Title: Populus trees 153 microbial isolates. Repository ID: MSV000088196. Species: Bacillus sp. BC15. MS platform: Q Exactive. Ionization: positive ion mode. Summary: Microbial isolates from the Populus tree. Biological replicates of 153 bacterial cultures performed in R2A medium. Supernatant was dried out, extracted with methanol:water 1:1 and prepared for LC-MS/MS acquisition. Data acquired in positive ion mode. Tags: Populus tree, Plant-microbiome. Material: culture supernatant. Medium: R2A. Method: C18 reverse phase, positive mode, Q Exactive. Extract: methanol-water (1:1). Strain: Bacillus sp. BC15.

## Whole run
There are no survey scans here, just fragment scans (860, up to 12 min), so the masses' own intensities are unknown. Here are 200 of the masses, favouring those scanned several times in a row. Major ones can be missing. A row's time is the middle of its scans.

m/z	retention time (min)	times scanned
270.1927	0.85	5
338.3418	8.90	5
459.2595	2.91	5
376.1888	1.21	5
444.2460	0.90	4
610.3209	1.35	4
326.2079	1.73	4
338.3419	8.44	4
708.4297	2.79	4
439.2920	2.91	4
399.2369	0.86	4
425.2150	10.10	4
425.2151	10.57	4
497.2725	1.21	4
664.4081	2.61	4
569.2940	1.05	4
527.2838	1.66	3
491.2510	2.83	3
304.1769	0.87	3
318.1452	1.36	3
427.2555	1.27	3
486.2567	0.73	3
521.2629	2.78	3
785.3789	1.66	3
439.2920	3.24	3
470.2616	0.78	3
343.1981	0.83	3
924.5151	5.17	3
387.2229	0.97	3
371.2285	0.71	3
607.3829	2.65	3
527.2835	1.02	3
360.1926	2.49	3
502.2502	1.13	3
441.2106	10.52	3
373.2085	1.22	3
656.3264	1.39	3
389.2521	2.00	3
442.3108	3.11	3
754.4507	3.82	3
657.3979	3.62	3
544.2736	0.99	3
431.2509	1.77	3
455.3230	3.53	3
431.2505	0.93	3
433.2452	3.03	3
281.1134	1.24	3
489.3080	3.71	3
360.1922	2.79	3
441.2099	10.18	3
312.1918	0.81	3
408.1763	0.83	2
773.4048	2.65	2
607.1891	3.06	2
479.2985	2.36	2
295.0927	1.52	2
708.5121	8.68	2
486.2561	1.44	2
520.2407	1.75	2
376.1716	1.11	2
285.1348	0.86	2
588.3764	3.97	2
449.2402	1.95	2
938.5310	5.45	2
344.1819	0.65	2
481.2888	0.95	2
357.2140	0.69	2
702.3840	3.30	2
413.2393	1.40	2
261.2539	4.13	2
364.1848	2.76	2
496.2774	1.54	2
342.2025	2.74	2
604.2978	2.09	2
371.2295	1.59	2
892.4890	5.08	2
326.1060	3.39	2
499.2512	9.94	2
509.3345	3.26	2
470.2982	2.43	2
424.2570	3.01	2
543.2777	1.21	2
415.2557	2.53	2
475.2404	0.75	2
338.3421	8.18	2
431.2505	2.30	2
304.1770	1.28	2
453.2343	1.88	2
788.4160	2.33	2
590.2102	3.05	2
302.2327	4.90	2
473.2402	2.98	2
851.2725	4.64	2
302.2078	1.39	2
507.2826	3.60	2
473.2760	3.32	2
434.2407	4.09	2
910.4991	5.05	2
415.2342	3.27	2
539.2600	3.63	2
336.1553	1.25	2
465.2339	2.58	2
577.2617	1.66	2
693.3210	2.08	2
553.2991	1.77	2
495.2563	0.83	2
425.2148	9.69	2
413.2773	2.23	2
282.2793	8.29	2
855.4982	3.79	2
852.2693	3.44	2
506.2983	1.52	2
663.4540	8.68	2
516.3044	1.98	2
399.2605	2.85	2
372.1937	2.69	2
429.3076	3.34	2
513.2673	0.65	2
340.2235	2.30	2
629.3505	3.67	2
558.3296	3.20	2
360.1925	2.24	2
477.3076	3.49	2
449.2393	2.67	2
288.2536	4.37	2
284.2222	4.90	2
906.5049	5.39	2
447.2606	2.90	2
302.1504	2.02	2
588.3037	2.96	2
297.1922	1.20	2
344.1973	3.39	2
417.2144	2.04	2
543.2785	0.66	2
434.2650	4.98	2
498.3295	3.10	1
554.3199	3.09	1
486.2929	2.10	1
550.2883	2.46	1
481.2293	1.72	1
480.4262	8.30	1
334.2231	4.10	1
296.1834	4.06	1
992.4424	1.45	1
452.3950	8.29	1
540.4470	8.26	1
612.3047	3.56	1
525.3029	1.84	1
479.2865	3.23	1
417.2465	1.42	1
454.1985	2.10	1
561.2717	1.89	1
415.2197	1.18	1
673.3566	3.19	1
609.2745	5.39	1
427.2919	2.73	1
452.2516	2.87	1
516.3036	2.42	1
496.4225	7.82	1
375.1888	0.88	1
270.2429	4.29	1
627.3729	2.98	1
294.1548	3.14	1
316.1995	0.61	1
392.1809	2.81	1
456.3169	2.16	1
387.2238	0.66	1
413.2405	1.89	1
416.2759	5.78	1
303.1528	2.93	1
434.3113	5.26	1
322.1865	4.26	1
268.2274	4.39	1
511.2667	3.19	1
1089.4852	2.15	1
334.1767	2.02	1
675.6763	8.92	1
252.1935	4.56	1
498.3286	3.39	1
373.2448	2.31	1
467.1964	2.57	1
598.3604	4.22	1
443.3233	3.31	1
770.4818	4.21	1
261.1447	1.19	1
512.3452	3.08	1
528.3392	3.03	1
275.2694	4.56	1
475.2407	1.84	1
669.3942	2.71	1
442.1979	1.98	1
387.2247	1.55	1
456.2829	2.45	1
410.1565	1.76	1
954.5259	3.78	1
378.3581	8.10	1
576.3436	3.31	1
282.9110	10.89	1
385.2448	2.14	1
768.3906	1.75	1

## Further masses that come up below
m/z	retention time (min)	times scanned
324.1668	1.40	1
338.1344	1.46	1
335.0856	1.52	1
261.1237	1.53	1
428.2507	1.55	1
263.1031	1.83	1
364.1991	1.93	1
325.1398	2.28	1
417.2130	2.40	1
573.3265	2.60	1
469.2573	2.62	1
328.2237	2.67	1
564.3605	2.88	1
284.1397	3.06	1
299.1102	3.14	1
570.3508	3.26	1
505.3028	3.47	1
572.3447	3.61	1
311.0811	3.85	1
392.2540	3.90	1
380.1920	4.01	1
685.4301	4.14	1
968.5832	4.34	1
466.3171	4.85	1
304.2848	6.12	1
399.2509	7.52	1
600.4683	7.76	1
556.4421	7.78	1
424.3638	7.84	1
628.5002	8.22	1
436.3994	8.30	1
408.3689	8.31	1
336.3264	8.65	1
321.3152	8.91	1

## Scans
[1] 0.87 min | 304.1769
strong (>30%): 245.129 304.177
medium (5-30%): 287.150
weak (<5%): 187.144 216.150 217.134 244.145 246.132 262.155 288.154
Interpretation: Tentatively N=C(N)NCCCC1NC(=O)C(Cc2ccccc2)NC1=O or a related isomer (C15H21N5O2, [M+H]+). Confidence 0.66. Class: Carboxylic acids and derivatives.
Peak assignments:
187.144 C9H19N2O2+
217.134 C13H17N2O+ (loss of C2H5N3O)
244.145 C14H18N3O+ (loss of CH4N2O)
245.129 C14H17N2O2+ (loss of CH5N3)
287.150 C15H19N4O2+ (loss of NH3)
304.177 C15H22N5O2+ precursor

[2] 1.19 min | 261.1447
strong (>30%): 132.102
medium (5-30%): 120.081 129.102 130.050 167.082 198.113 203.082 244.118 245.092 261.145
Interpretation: [M+H]+ of C11H20N2O5; probably gamma-Glutamylleucine, CC(C)CC(NC(=O)CCC(N)C(=O)O)C(=O)O or a near isomer. Confidence 0.73. Class: Carboxylic acids and derivatives.
Peak assignments:
130.050 C5H8NO3+
132.102 C6H14NO2+
167.082 C8H11N2O2+
198.113 C10H16NO3+ (loss of CH5NO2)
244.118 C11H18NO5+ (loss of NH3)
261.145 C11H21N2O5+ precursor
Possible structures for C11H20N2O5 [M+H]+ (probability):
gamma-Glutamylleucine, CC(C)CC(NC(=O)CCC(N)C(=O)O)C(=O)O (0.28)
gamma-Glu-Ile, CCC(C)C(NC(=O)CCC(N)C(=O)O)C(=O)O (0.09)
something else (0.63)

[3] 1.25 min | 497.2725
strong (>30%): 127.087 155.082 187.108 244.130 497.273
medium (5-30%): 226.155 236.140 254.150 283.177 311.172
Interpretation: [M+H]+ of C22H36N6O7; probably CC(NC(=O)C1CCCN1C(=O)CNC(=O)C(NC(=O)C1CCCN1C(=O)CN)C(C)C)C(=O)O or a near isomer. Confidence 0.74. Class: Polypeptides.
Peak assignments:
127.087 C6H11N2O+
155.082 C7H11N2O2+
187.108 C8H15N2O3+
226.155 C11H20N3O2+
236.140 C12H18N3O2+
244.130 C10H18N3O4+
254.150 C12H20N3O3+
283.177 C13H23N4O3+
311.172 C14H23N4O4+
497.273 C22H37N6O7+ precursor

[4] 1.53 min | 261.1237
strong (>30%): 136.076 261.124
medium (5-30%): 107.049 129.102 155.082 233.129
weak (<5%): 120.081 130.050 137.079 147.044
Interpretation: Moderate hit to cyclo(tyrosyl-prolyl), O=C1C(Cc2ccc(O)cc2)N=C(O)C2CCCN12; C14H16N2O3 as [M+H]+. The formula is firmer than the structure. Belongs to Organic acids and derivatives / Carboxylic acids and derivatives.
Peak assignments:
107.049 C7H7O+
136.076 C8H10NO+
147.044 C9H7O2+
155.082 C7H11N2O2+
233.129 C13H17N2O2+ (loss of CO)
261.124 C14H17N2O3+ precursor

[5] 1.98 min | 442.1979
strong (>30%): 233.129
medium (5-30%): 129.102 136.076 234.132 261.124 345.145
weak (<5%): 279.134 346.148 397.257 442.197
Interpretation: Tentatively Pro-Tyr-Tyr, O=C(O)C(Cc1ccc(O)cc1)NC(=O)C(Cc1ccc(O)cc1)NC(=O)C1CCCN1 or a related isomer (C23H27N3O6, [M+H]+). Confidence 0.52. Class: Polypeptides.
Peak assignments:
136.076 C8H10NO+
233.129 C13H17N2O2+
261.124 C14H17N2O3+
345.145 C18H21N2O5+ (loss of C5H7NO)
442.197 C23H28N3O6+ precursor
Possible structures for C23H27N3O6 [M+H]+ (probability):
Pro-Tyr-Tyr, O=C(O)C(Cc1ccc(O)cc1)NC(=O)C(Cc1ccc(O)cc1)NC(=O)C1CCCN1 (0.38)
something else (0.62)

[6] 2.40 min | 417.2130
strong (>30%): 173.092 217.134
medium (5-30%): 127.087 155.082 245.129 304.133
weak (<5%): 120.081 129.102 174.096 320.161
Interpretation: Tentatively O=C(O)CNC(=O)C1CCCN1C(=O)C(Cc1ccccc1)NC(=O)C1CCCN1 or a related isomer (C21H28N4O5, [M+H]+). Confidence 0.53.
Peak assignments:
127.087 C6H11N2O+
155.082 C7H11N2O2+
173.092 C7H13N2O3+
217.134 C13H17N2O+
245.129 C14H17N2O2+
304.133 C20H18NO2+
320.161 C16H22N3O4+ (loss of C5H7NO)

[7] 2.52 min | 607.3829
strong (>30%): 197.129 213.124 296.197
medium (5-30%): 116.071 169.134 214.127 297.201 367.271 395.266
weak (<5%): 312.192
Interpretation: Tentatively CC(C)C(NC(=O)C1CCCN1)C(=O)NC(C(=O)NC(C(=O)N1CCCC1C(=O)N1CCCC1C(=O)O)C(C)C)C(C)C or a related isomer (C30H50N6O7, [M+H]+). Confidence 0.65. Class: Polypeptides.
Peak assignments:
116.071 C5H10NO2+
169.134 C9H17N2O+
197.129 C10H17N2O2+
213.124 C10H17N2O3+
296.197 C15H26N3O3+
312.192 C15H26N3O4+
367.271 C19H35N4O3+
395.266 C20H35N4O4+

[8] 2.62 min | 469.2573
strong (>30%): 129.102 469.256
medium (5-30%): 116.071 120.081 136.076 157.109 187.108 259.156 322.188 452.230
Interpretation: Tentatively Arg-Phe-Phe, NC(N)=NCCCC(N)C(=O)NC(Cc1ccccc1)C(=O)NC(Cc1ccccc1)C(=O)O or a related isomer (C24H32N6O4, [M+H]+). Confidence 0.52. Class: Polypeptides.
Peak assignments:
116.071 C5H10NO2+
136.076 C8H10NO+
157.109 C6H13N4O+
187.108 C8H15N2O3+
259.156 C14H19N4O+
322.188 C15H24N5O3+
452.230 C24H30N5O4+ (loss of NH3)
469.256 C24H33N6O4+ precursor
Possible structures for C24H32N6O4 [M+H]+ (probability):
Arg-Phe-Phe, NC(N)=NCCCC(N)C(=O)NC(Cc1ccccc1)C(=O)NC(Cc1ccccc1)C(=O)O (0.39)
Phe-Arg-Phe, NC(N)=NCCCC(NC(=O)C(N)Cc1ccccc1)C(=O)NC(Cc1ccccc1)C(=O)O (0.05)
something else (0.56)

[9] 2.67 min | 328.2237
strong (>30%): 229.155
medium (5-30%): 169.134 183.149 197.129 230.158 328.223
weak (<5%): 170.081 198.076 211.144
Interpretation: Tentatively Diprotin B, CC(C)CC(NC(=O)C1CCCN1C(=O)C(N)C(C)C)C(=O)O or a related isomer (C16H29N3O4, [M+H]+). Confidence 0.53. Class: Carboxylic acids and derivatives.
Peak assignments:
169.134 C9H17N2O+
183.149 C10H19N2O+
197.129 C10H17N2O2+
229.155 C11H21N2O3+ (loss of C5H9NO)
328.223 C16H30N3O4+ precursor
Possible structures for C16H29N3O4 [M+H]+ (probability):
Diprotin B, CC(C)CC(NC(=O)C1CCCN1C(=O)C(N)C(C)C)C(=O)O (0.31)
CCC(C)C(NC(=O)C1CCCN1C(=O)C(N)C(C)C)C(=O)O (0.31)
something else (0.38)

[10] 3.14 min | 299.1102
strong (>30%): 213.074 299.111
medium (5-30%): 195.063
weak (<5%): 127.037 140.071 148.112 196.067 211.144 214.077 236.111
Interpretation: Tentatively 3R-[3R-(3R-Hydroxybutyryloxy)-butyryloxy)buteric acid, CC(O)CC(=O)OC(C)CC(=O)OC(C)CC(=O)O (C12H20O7, [M+Na]+). Confidence 0.70.
Peak assignments:
127.037 C4H8NaO3+
195.063 C8H12NaO4+
213.074 C8H14NaO5+ (loss of C4H6O2)
299.111 C12H20NaO7+ precursor
Possible structures for C12H20O7 [M+Na]+ (probability):
3R-[3R-(3R-Hydroxybutyryloxy)-butyryloxy)buteric acid, CC(O)CC(=O)OC(C)CC(=O)OC(C)CC(=O)O (0.70)
something else (0.30)

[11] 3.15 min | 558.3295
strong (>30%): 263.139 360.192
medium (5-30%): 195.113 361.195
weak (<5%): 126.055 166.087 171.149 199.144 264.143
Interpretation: [M+H]+ of C29H43N5O6; probably CC(C)C(N)C(=O)NC(C(=O)N1CCCC1C(=O)N1CCCC1C(=O)NC(Cc1ccccc1)C(=O)O)C(C)C or a near isomer. Confidence 0.78. Class: Polypeptides.
Peak assignments:
195.113 C10H15N2O2+
199.144 C10H19N2O2+
263.139 C14H19N2O3+
360.192 C19H26N3O4+

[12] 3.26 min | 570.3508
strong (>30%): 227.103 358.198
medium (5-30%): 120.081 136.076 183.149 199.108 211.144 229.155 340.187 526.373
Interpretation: Tentatively CC(C)CC(NC(=O)C(CC(C)C)NC(=O)C1CCCN1C(=O)C(N)C(C)C)C(=O)NC(CCC(=O)O)C(=O)O or a related isomer (C27H47N5O8, [M+H]+). Confidence 0.51.
Peak assignments:
136.076 C8H10NO+
183.149 C10H19N2O+
199.108 C9H15N2O3+
211.144 C11H19N2O2+
227.103 C10H15N2O4+
229.155 C11H21N2O3+
340.187 C16H26N3O5+
358.198 C16H28N3O6+

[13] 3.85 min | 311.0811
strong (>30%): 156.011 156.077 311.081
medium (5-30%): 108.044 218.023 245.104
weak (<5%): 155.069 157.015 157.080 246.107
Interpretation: Putatively Sulfadimethoxine (C12H14N4O4S, [M+H]+): COc1cc(NS(=O)(=O)c2ccc(N)cc2)nc(OC)n1. (Benzene and substituted derivatives).
Peak assignments:
108.044 C6H6NO+
156.011 C6H6NO2S+ (piece *S(=O)(=O)c1ccc(N)cc1)
156.077 C6H10N3O2+ (piece *Nc1cc(OC)nc(OC)n1)
218.023 C6H8N3O4S+ (piece *S(=O)(=O)Nc1cc(OC)nc(OC)n1)
245.104 C12H13N4O2+ (loss of H2O2S)
311.081 C12H15N4O4S+ precursor

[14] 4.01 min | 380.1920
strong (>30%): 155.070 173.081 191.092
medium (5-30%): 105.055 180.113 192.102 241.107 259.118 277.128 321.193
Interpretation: Tentatively CC(O)CC(=O)OC(C)CC(=O)OC(C)CC(=O)OC(C)CC(=O)O (C16H26O9, [M+NH4]+). Confidence 0.57. Class: Carboxylic acids and derivatives.
Peak assignments:
105.055 C4H9O3+
155.070 C8H11O3+
173.081 C8H13O4+
191.092 C8H15O5+
192.102 C11H14NO2+
259.118 C12H19O6+
277.128 C12H21O7+
Possible structures for C16H26O9 [M+NH4]+ (probability):
CC(O)CC(=O)OC(C)CC(=O)OC(C)CC(=O)OC(C)CC(=O)O (0.57)
something else (0.43)

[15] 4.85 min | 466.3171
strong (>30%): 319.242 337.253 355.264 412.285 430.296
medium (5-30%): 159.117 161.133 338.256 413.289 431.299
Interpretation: Tentative: glycohyocholic acid (C26H43NO6, [M+H]+), CC(CCC(=O)NCC(=O)O)C1CCC2C3C(O)C(O)C4CC(O)CCC4(C)C3CCC12C, or a close isomer. Class: Lipids and lipid-like molecules / Steroids and steroid derivatives.
Peak assignments:
159.117 C12H15+
161.133 C12H17+
319.242 C24H31+
337.253 C24H33O+
355.264 C24H35O2+
412.285 C26H38NO3+ (loss of 3 H2O)
430.296 C26H40NO4+ (loss of 2 H2O)

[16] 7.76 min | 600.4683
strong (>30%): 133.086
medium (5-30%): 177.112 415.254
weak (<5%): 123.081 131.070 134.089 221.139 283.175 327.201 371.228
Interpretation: [M+NH4]+ of C30H62O10; probably Polidocanol, CCCCCCCCCCCCOCCOCCOCCOCCOCCOCCOCCOCCOCCO or a near isomer. Confidence 0.76. Class: Organooxygen compounds.
Peak assignments:
133.086 C6H13O3+
177.112 C8H17O4+
415.254 C18H39O10+

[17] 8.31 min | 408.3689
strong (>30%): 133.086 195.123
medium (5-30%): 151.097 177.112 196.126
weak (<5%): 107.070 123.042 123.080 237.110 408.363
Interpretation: Tentatively 2-[2-[2-(2-tetradecoxyethoxy)ethoxy]ethoxy]ethanol, CCCCCCCCCCCCCCOCCOCCOCCOCCO or a related isomer (C22H46O5, [M+NH4]+). Confidence 0.69. Class: Organooxygen compounds.
Peak assignments:
107.070 C4H11O3+
151.097 C6H15O4+
195.123 C8H19O5+

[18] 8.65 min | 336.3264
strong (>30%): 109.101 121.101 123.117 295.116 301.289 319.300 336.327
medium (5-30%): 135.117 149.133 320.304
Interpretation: Probably FA 22:2 amide, C22H41NO, as [M+H]+. Confidence 0.83.
Peak assignments:
109.101 C8H13+
121.101 C9H13+
123.117 C9H15+
135.117 C10H15+
149.133 C11H17+
301.289 C22H37+ (loss of H2O + NH3)
319.300 C22H39O+ (loss of NH3)
336.327 C22H42NO+ precursor

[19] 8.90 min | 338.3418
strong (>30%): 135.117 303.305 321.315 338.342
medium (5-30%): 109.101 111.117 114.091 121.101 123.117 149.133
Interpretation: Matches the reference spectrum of FA 22:1 amide: C22H43NO, ion [M+H]+. (fatty acid amide).
Peak assignments:
109.101 C8H13+
111.117 C8H15+
114.091 C6H12NO+
121.101 C9H13+
123.117 C9H15+
135.117 C10H15+
149.133 C11H17+
303.305 C22H39+ (loss of H2O + NH3)
321.315 C22H41O+ (loss of NH3)
338.342 C22H44NO+ precursor

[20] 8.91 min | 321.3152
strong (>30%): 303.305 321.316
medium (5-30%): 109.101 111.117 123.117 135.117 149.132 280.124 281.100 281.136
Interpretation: Elutes with scan 19, and the two masses fit one molecule, C22H43NO, as [M+H]+ there and [M+H-NH3]+ here. Going by this scan only: A weak lead: FA 22:1, C22H42O2, [M+H-H2O]+. Confidence 0.57.
Peak assignments:
109.101 C8H13+
111.117 C8H15+
123.117 C9H15+
135.117 C10H15+
149.132 C11H17+
303.305 C22H39+ (loss of H2O)
321.316 C22H41O+ precursor

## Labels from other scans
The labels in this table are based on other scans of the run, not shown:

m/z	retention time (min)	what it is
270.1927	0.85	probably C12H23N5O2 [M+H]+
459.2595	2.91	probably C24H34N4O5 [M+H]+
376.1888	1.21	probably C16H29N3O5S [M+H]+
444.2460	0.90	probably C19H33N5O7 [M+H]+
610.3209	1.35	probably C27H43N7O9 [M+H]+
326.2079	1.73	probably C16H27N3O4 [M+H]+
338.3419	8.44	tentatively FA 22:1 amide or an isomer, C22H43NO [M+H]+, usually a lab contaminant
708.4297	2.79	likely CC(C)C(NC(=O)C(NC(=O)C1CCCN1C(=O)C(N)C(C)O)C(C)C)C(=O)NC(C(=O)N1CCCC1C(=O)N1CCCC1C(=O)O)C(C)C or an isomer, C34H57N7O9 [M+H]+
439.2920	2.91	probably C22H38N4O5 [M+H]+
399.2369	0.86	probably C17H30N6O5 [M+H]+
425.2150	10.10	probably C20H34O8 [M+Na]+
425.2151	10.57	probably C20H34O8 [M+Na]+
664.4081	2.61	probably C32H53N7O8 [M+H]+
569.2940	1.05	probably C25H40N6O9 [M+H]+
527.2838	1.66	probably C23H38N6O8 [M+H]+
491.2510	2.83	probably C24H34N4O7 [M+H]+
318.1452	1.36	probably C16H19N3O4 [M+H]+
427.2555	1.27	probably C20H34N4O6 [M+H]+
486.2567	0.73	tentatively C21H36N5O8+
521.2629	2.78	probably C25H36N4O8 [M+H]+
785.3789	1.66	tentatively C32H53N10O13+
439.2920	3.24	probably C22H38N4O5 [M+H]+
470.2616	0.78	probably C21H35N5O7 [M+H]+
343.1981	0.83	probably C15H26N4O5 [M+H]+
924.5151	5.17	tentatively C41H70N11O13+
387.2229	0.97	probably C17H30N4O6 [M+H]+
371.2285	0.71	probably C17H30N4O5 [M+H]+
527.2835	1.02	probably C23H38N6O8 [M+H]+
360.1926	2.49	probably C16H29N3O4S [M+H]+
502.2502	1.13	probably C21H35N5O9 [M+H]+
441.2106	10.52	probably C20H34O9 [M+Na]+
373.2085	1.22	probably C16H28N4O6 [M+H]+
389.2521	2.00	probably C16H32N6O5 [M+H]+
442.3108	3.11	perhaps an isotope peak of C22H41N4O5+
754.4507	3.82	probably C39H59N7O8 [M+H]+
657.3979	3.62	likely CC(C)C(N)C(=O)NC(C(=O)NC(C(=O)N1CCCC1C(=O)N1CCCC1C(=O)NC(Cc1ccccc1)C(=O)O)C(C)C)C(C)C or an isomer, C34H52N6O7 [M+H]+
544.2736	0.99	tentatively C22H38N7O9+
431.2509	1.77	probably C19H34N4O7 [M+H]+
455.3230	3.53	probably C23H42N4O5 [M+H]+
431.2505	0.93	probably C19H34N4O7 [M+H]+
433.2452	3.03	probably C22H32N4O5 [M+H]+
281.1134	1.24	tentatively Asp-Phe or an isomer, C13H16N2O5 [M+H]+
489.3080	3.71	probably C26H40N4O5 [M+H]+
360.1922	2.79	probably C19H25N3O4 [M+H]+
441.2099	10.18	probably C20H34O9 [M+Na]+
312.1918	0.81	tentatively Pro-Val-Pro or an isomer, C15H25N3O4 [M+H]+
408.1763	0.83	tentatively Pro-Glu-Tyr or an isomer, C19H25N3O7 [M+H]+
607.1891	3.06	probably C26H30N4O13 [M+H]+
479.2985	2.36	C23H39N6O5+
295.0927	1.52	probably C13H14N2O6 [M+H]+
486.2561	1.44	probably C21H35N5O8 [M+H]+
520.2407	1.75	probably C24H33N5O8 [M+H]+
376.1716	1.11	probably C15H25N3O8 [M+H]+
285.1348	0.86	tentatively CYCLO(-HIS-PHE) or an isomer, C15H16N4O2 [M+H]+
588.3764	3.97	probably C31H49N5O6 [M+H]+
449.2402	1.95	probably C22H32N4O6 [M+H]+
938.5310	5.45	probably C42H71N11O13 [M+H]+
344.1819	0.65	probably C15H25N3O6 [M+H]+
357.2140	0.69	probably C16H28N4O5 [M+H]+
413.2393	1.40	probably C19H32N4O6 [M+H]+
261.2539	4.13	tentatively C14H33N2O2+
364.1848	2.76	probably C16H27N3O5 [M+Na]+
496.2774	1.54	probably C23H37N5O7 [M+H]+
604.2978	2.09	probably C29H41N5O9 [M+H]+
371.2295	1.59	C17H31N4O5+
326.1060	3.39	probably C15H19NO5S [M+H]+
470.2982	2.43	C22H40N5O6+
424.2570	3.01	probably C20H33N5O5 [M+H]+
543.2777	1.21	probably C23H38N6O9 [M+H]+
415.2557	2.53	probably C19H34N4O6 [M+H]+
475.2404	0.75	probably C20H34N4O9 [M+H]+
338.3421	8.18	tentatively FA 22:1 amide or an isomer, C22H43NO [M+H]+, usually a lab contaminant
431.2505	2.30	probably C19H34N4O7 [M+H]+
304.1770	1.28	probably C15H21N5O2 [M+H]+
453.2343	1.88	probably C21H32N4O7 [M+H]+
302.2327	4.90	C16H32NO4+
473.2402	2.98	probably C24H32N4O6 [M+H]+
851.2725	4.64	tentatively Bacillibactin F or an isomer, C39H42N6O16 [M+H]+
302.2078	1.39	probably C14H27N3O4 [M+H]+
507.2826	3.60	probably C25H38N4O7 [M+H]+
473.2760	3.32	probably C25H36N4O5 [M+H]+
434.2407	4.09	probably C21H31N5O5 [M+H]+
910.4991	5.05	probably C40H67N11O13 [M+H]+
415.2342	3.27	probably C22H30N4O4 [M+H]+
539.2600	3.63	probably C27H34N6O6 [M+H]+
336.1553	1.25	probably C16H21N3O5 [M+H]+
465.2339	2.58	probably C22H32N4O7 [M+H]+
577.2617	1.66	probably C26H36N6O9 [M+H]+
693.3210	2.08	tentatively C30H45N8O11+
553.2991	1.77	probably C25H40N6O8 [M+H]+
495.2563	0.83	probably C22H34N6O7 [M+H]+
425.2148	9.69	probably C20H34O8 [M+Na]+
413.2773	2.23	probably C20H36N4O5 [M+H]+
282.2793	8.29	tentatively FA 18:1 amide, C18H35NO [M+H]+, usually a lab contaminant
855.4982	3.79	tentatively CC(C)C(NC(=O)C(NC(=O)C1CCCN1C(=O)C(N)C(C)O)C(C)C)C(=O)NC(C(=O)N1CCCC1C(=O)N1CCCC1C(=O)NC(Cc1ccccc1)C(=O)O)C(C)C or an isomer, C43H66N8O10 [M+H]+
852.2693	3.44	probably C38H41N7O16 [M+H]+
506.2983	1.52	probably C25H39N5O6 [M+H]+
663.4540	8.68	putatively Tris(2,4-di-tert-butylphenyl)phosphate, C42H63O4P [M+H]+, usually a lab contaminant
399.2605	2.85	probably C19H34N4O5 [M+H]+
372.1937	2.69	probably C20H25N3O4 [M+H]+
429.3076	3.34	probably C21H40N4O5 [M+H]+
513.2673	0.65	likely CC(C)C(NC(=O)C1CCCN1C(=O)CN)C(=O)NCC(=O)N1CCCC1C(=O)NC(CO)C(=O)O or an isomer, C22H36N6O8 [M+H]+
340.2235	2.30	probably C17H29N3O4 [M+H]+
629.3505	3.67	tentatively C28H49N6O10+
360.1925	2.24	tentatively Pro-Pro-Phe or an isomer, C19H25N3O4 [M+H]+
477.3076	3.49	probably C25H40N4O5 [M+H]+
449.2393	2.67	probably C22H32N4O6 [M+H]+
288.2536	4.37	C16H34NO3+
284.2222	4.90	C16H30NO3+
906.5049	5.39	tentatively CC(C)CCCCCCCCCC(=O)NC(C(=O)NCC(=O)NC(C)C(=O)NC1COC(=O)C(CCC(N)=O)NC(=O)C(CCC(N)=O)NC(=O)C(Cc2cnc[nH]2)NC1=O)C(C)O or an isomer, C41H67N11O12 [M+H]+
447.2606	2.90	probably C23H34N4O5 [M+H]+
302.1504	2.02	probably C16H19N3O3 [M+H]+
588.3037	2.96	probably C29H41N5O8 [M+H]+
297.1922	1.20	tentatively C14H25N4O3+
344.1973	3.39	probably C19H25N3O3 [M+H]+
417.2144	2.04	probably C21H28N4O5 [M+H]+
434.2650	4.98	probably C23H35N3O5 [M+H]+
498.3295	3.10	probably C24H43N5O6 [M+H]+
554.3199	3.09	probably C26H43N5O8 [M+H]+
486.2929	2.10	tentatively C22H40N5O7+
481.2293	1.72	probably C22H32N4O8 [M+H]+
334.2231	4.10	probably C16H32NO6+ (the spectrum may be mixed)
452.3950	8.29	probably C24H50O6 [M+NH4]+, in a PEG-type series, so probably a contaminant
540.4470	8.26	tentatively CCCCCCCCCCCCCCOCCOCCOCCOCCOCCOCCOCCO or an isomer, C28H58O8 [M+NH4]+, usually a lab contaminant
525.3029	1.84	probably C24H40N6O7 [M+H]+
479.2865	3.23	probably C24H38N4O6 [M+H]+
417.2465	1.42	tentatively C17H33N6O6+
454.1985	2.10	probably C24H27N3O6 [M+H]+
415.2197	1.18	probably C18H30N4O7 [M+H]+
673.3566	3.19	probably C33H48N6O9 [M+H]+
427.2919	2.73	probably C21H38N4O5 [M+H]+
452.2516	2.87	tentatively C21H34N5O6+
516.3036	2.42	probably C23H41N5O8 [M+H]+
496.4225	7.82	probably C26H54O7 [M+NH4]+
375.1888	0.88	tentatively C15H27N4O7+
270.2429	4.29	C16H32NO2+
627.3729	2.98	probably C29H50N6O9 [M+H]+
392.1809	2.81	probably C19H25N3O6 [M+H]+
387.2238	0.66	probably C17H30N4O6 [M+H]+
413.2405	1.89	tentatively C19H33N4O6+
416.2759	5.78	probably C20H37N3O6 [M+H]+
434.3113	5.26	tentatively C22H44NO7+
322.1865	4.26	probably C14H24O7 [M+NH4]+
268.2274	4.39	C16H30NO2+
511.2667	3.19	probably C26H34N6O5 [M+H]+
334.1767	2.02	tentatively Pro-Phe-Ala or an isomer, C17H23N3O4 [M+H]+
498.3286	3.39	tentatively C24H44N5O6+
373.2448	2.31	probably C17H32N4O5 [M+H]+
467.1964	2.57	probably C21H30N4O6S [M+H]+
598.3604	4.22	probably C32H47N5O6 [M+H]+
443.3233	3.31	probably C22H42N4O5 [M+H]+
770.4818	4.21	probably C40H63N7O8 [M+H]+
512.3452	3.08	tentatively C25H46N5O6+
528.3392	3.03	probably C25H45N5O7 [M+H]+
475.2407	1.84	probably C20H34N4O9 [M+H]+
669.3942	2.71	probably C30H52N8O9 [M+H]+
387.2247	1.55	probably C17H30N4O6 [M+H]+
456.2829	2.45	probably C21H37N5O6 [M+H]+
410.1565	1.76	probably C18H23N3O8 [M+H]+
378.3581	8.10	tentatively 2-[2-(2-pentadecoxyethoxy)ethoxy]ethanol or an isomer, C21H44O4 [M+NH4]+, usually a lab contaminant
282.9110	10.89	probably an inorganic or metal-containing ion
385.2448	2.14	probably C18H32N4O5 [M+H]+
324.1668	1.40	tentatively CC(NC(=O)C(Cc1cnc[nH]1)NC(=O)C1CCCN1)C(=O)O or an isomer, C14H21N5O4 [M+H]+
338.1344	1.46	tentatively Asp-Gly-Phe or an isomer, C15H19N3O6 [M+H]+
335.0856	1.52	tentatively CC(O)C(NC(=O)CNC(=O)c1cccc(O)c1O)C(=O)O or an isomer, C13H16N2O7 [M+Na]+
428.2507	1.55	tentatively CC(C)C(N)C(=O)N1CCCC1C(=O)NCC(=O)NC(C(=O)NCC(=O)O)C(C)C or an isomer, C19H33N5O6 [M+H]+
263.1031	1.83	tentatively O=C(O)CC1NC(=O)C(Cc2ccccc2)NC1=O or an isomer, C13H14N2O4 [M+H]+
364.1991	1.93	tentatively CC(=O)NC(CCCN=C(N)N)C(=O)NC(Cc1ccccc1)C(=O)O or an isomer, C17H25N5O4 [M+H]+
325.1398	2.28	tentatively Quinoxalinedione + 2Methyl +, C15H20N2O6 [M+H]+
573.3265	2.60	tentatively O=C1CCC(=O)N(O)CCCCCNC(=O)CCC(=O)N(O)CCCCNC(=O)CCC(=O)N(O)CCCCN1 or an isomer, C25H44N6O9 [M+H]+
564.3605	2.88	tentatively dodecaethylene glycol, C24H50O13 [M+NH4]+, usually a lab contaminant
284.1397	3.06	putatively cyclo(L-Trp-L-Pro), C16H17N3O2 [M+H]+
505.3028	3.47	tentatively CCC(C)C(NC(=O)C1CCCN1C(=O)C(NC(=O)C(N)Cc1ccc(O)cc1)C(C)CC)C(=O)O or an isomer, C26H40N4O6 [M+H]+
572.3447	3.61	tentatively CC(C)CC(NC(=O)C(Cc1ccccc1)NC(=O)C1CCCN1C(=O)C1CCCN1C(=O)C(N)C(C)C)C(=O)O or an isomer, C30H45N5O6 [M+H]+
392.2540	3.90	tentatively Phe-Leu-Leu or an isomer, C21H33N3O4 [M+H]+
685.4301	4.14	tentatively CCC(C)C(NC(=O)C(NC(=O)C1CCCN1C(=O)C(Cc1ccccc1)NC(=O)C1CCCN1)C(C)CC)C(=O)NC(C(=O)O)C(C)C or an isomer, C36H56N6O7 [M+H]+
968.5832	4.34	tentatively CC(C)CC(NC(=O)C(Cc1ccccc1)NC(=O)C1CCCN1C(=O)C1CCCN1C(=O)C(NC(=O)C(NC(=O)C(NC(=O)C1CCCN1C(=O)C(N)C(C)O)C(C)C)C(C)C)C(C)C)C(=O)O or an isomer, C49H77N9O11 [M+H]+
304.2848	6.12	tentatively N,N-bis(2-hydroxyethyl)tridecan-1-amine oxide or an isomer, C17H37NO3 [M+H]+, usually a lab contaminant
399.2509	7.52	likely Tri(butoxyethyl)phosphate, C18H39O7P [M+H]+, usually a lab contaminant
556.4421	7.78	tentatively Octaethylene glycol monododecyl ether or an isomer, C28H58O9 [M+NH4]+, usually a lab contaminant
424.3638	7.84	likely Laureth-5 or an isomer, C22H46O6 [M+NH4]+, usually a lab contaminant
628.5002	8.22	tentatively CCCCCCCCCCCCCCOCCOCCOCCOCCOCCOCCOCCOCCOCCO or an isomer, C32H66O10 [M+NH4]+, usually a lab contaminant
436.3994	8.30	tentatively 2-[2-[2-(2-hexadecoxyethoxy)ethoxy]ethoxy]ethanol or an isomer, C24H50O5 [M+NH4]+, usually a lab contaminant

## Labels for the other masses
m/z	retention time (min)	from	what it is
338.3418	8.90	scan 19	putatively FA 22:1 amide, C22H43NO [M+H]+, usually a lab contaminant
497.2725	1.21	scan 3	likely CC(NC(=O)C1CCCN1C(=O)CNC(=O)C(NC(=O)C1CCCN1C(=O)CN)C(C)C)C(=O)O or an isomer, C22H36N6O7 [M+H]+
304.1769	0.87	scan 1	tentatively N=C(N)NCCCC1NC(=O)C(Cc2ccccc2)NC1=O or an isomer, C15H21N5O2 [M+H]+
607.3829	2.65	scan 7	tentatively CC(C)C(NC(=O)C1CCCN1)C(=O)NC(C(=O)NC(C(=O)N1CCCC1C(=O)N1CCCC1C(=O)O)C(C)C)C(C)C or an isomer, C30H50N6O7 [M+H]+
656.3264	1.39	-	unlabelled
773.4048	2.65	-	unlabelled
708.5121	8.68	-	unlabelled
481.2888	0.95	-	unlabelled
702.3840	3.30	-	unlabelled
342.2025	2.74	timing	probably [M+H]+ of the molecule that gives 364.1848 (C16H27N3O5)
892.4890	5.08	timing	probably [M+H-H2O]+ of the molecule that gives 910.4991 (C40H67N11O13)
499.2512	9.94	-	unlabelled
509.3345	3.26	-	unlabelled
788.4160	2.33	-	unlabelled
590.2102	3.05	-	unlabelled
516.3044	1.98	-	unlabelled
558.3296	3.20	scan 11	likely CC(C)C(N)C(=O)NC(C(=O)N1CCCC1C(=O)N1CCCC1C(=O)NC(Cc1ccccc1)C(=O)O)C(C)C or an isomer, C29H43N5O6 [M+H]+
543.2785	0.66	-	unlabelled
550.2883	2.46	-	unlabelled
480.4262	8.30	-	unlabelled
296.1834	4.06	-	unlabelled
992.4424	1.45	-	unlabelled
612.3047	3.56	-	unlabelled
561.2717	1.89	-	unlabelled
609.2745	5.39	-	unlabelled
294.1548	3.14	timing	probably [M+NH4]+ of the molecule that gives 299.1102 (C12H20O7)
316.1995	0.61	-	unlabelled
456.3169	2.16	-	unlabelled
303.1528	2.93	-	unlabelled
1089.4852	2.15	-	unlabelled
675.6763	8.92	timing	probably [2M+H]+ of the molecule that gives 338.3418 (putatively FA 22:1 amide), usually a lab contaminant
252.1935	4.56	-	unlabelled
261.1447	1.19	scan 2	likely gamma-Glutamylleucine or an isomer, C11H20N2O5 [M+H]+
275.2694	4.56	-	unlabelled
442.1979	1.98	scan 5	tentatively Pro-Tyr-Tyr or an isomer, C23H27N3O6 [M+H]+
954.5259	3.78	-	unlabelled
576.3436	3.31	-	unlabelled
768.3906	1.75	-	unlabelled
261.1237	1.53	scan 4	tentatively cyclo(tyrosyl-prolyl) or an isomer, C14H16N2O3 [M+H]+
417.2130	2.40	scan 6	tentatively O=C(O)CNC(=O)C1CCCN1C(=O)C(Cc1ccccc1)NC(=O)C1CCCN1 or an isomer, C21H28N4O5 [M+H]+
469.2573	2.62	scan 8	tentatively Arg-Phe-Phe or an isomer, C24H32N6O4 [M+H]+
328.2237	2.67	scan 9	tentatively Diprotin B or an isomer, C16H29N3O4 [M+H]+
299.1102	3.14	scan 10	tentatively 3R-[3R-(3R-Hydroxybutyryloxy)-butyryloxy)buteric acid, C12H20O7 [M+Na]+
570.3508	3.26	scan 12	tentatively CC(C)CC(NC(=O)C(CC(C)C)NC(=O)C1CCCN1C(=O)C(N)C(C)C)C(=O)NC(CCC(=O)O)C(=O)O or an isomer, C27H47N5O8 [M+H]+
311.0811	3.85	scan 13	putatively Sulfadimethoxine, C12H14N4O4S [M+H]+, often an added standard
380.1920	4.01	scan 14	tentatively CC(O)CC(=O)OC(C)CC(=O)OC(C)CC(=O)OC(C)CC(=O)O, C16H26O9 [M+NH4]+
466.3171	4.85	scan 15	tentatively glycohyocholic acid or an isomer, C26H43NO6 [M+H]+
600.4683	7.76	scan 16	likely Polidocanol or an isomer, C30H62O10 [M+NH4]+, usually a lab contaminant
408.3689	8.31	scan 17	tentatively 2-[2-[2-(2-tetradecoxyethoxy)ethoxy]ethoxy]ethanol or an isomer, C22H46O5 [M+NH4]+, usually a lab contaminant
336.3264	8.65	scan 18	likely FA 22:2 amide, C22H41NO [M+H]+, usually a lab contaminant
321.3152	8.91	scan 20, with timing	tentatively FA 22:1, C22H42O2 [M+H-H2O]+, though it may just be [M+H-NH3]+ of the molecule that gives 338.3418 (putatively FA 22:1 amide), usually a lab contaminant

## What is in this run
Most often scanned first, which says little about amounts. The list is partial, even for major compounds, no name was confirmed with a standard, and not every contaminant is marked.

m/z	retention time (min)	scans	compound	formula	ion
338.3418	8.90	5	putatively FA 22:1 amide, usually a lab contaminant	C22H43NO	[M+H]+
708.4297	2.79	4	likely CC(C)C(NC(=O)C(NC(=O)C1CCCN1C(=O)C(N)C(C)O)C(C)C)C(=O)NC(C(=O)N1CCCC1C(=O)N1CCCC1C(=O)O)C(C)C or an isomer	C34H57N7O9	[M+H]+
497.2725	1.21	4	likely CC(NC(=O)C1CCCN1C(=O)CNC(=O)C(NC(=O)C1CCCN1C(=O)CN)C(C)C)C(=O)O or an isomer	C22H36N6O7	[M+H]+
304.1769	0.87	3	tentatively N=C(N)NCCCC1NC(=O)C(Cc2ccccc2)NC1=O or an isomer	C15H21N5O2	[M+H]+
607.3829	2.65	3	tentatively CC(C)C(NC(=O)C1CCCN1)C(=O)NC(C(=O)NC(C(=O)N1CCCC1C(=O)N1CCCC1C(=O)O)C(C)C)C(C)C or an isomer	C30H50N6O7	[M+H]+
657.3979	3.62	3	likely CC(C)C(N)C(=O)NC(C(=O)NC(C(=O)N1CCCC1C(=O)N1CCCC1C(=O)NC(Cc1ccccc1)C(=O)O)C(C)C)C(C)C or an isomer	C34H52N6O7	[M+H]+
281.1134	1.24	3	tentatively Asp-Phe or an isomer	C13H16N2O5	[M+H]+
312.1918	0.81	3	tentatively Pro-Val-Pro or an isomer	C15H25N3O4	[M+H]+
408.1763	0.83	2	tentatively Pro-Glu-Tyr or an isomer	C19H25N3O7	[M+H]+
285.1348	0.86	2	tentatively CYCLO(-HIS-PHE) or an isomer	C15H16N4O2	[M+H]+
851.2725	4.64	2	tentatively Bacillibactin F or an isomer	C39H42N6O16	[M+H]+
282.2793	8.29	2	tentatively FA 18:1 amide, usually a lab contaminant	C18H35NO	[M+H]+
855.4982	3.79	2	tentatively CC(C)C(NC(=O)C(NC(=O)C1CCCN1C(=O)C(N)C(C)O)C(C)C)C(=O)NC(C(=O)N1CCCC1C(=O)N1CCCC1C(=O)NC(Cc1ccccc1)C(=O)O)C(C)C or an isomer	C43H66N8O10	[M+H]+
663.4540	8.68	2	putatively Tris(2,4-di-tert-butylphenyl)phosphate, usually a lab contaminant	C42H63O4P	[M+H]+
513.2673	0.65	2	likely CC(C)C(NC(=O)C1CCCN1C(=O)CN)C(=O)NCC(=O)N1CCCC1C(=O)NC(CO)C(=O)O or an isomer	C22H36N6O8	[M+H]+
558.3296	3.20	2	likely CC(C)C(N)C(=O)NC(C(=O)N1CCCC1C(=O)N1CCCC1C(=O)NC(Cc1ccccc1)C(=O)O)C(C)C or an isomer	C29H43N5O6	[M+H]+
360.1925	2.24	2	tentatively Pro-Pro-Phe or an isomer	C19H25N3O4	[M+H]+
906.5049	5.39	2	tentatively CC(C)CCCCCCCCCC(=O)NC(C(=O)NCC(=O)NC(C)C(=O)NC1COC(=O)C(CCC(N)=O)NC(=O)C(CCC(N)=O)NC(=O)C(Cc2cnc[nH]2)NC1=O)C(C)O or an isomer	C41H67N11O12	[M+H]+
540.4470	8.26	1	tentatively CCCCCCCCCCCCCCOCCOCCOCCOCCOCCOCCOCCO or an isomer, usually a lab contaminant	C28H58O8	[M+NH4]+
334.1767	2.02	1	tentatively Pro-Phe-Ala or an isomer	C17H23N3O4	[M+H]+
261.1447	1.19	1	likely gamma-Glutamylleucine or an isomer	C11H20N2O5	[M+H]+
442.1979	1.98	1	tentatively Pro-Tyr-Tyr or an isomer	C23H27N3O6	[M+H]+
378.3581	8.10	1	tentatively 2-[2-(2-pentadecoxyethoxy)ethoxy]ethanol or an isomer, usually a lab contaminant	C21H44O4	[M+NH4]+
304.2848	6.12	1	tentatively N,N-bis(2-hydroxyethyl)tridecan-1-amine oxide or an isomer, usually a lab contaminant	C17H37NO3	[M+H]+
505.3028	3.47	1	tentatively CCC(C)C(NC(=O)C1CCCN1C(=O)C(NC(=O)C(N)Cc1ccc(O)cc1)C(C)CC)C(=O)O or an isomer	C26H40N4O6	[M+H]+
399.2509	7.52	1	likely Tri(butoxyethyl)phosphate, usually a lab contaminant	C18H39O7P	[M+H]+
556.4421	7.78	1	tentatively Octaethylene glycol monododecyl ether or an isomer, usually a lab contaminant	C28H58O9	[M+NH4]+
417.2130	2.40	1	tentatively O=C(O)CNC(=O)C1CCCN1C(=O)C(Cc1ccccc1)NC(=O)C1CCCN1 or an isomer	C21H28N4O5	[M+H]+
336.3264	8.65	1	likely FA 22:2 amide, usually a lab contaminant	C22H41NO	[M+H]+
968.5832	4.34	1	tentatively CC(C)CC(NC(=O)C(Cc1ccccc1)NC(=O)C1CCCN1C(=O)C1CCCN1C(=O)C(NC(=O)C(NC(=O)C(NC(=O)C1CCCN1C(=O)C(N)C(C)O)C(C)C)C(C)C)C(C)C)C(=O)O or an isomer	C49H77N9O11	[M+H]+
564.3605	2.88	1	tentatively dodecaethylene glycol, usually a lab contaminant	C24H50O13	[M+NH4]+
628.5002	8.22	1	tentatively CCCCCCCCCCCCCCOCCOCCOCCOCCOCCOCCOCCOCCOCCO or an isomer, usually a lab contaminant	C32H66O10	[M+NH4]+
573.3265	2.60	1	tentatively O=C1CCC(=O)N(O)CCCCCNC(=O)CCC(=O)N(O)CCCCNC(=O)CCC(=O)N(O)CCCCN1 or an isomer	C25H44N6O9	[M+H]+
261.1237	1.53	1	tentatively cyclo(tyrosyl-prolyl) or an isomer	C14H16N2O3	[M+H]+
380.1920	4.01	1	tentatively CC(O)CC(=O)OC(C)CC(=O)OC(C)CC(=O)OC(C)CC(=O)O	C16H26O9	[M+NH4]+
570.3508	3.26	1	tentatively CC(C)CC(NC(=O)C(CC(C)C)NC(=O)C1CCCN1C(=O)C(N)C(C)C)C(=O)NC(CCC(=O)O)C(=O)O or an isomer	C27H47N5O8	[M+H]+
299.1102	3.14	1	tentatively 3R-[3R-(3R-Hydroxybutyryloxy)-butyryloxy)buteric acid	C12H20O7	[M+Na]+
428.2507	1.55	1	tentatively CC(C)C(N)C(=O)N1CCCC1C(=O)NCC(=O)NC(C(=O)NCC(=O)O)C(C)C or an isomer	C19H33N5O6	[M+H]+
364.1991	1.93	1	tentatively CC(=O)NC(CCCN=C(N)N)C(=O)NC(Cc1ccccc1)C(=O)O or an isomer	C17H25N5O4	[M+H]+
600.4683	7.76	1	likely Polidocanol or an isomer, usually a lab contaminant	C30H62O10	[M+NH4]+
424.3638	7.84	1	likely Laureth-5 or an isomer, usually a lab contaminant	C22H46O6	[M+NH4]+
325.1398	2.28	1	tentatively Quinoxalinedione + 2Methyl +	C15H20N2O6	[M+H]+
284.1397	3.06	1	putatively cyclo(L-Trp-L-Pro)	C16H17N3O2	[M+H]+
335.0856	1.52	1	tentatively CC(O)C(NC(=O)CNC(=O)c1cccc(O)c1O)C(=O)O or an isomer	C13H16N2O7	[M+Na]+
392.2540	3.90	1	tentatively Phe-Leu-Leu or an isomer	C21H33N3O4	[M+H]+
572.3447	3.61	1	tentatively CC(C)CC(NC(=O)C(Cc1ccccc1)NC(=O)C1CCCN1C(=O)C1CCCN1C(=O)C(N)C(C)C)C(=O)O or an isomer	C30H45N5O6	[M+H]+
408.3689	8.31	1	tentatively 2-[2-[2-(2-tetradecoxyethoxy)ethoxy]ethoxy]ethanol or an isomer, usually a lab contaminant	C22H46O5	[M+NH4]+
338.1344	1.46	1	tentatively Asp-Gly-Phe or an isomer	C15H19N3O6	[M+H]+
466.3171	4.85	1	tentatively glycohyocholic acid or an isomer	C26H43NO6	[M+H]+
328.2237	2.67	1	tentatively Diprotin B or an isomer	C16H29N3O4	[M+H]+
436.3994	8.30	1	tentatively 2-[2-[2-(2-hexadecoxyethoxy)ethoxy]ethoxy]ethanol or an isomer, usually a lab contaminant	C24H50O5	[M+NH4]+
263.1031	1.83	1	tentatively O=C(O)CC1NC(=O)C(Cc2ccccc2)NC1=O or an isomer	C13H14N2O4	[M+H]+
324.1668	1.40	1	tentatively CC(NC(=O)C(Cc1cnc[nH]1)NC(=O)C1CCCN1)C(=O)O or an isomer	C14H21N5O4	[M+H]+
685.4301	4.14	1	tentatively CCC(C)C(NC(=O)C(NC(=O)C1CCCN1C(=O)C(Cc1ccccc1)NC(=O)C1CCCN1)C(C)CC)C(=O)NC(C(=O)O)C(C)C or an isomer	C36H56N6O7	[M+H]+
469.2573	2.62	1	tentatively Arg-Phe-Phe or an isomer	C24H32N6O4	[M+H]+
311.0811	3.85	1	putatively Sulfadimethoxine, often an added standard	C12H14N4O4S	[M+H]+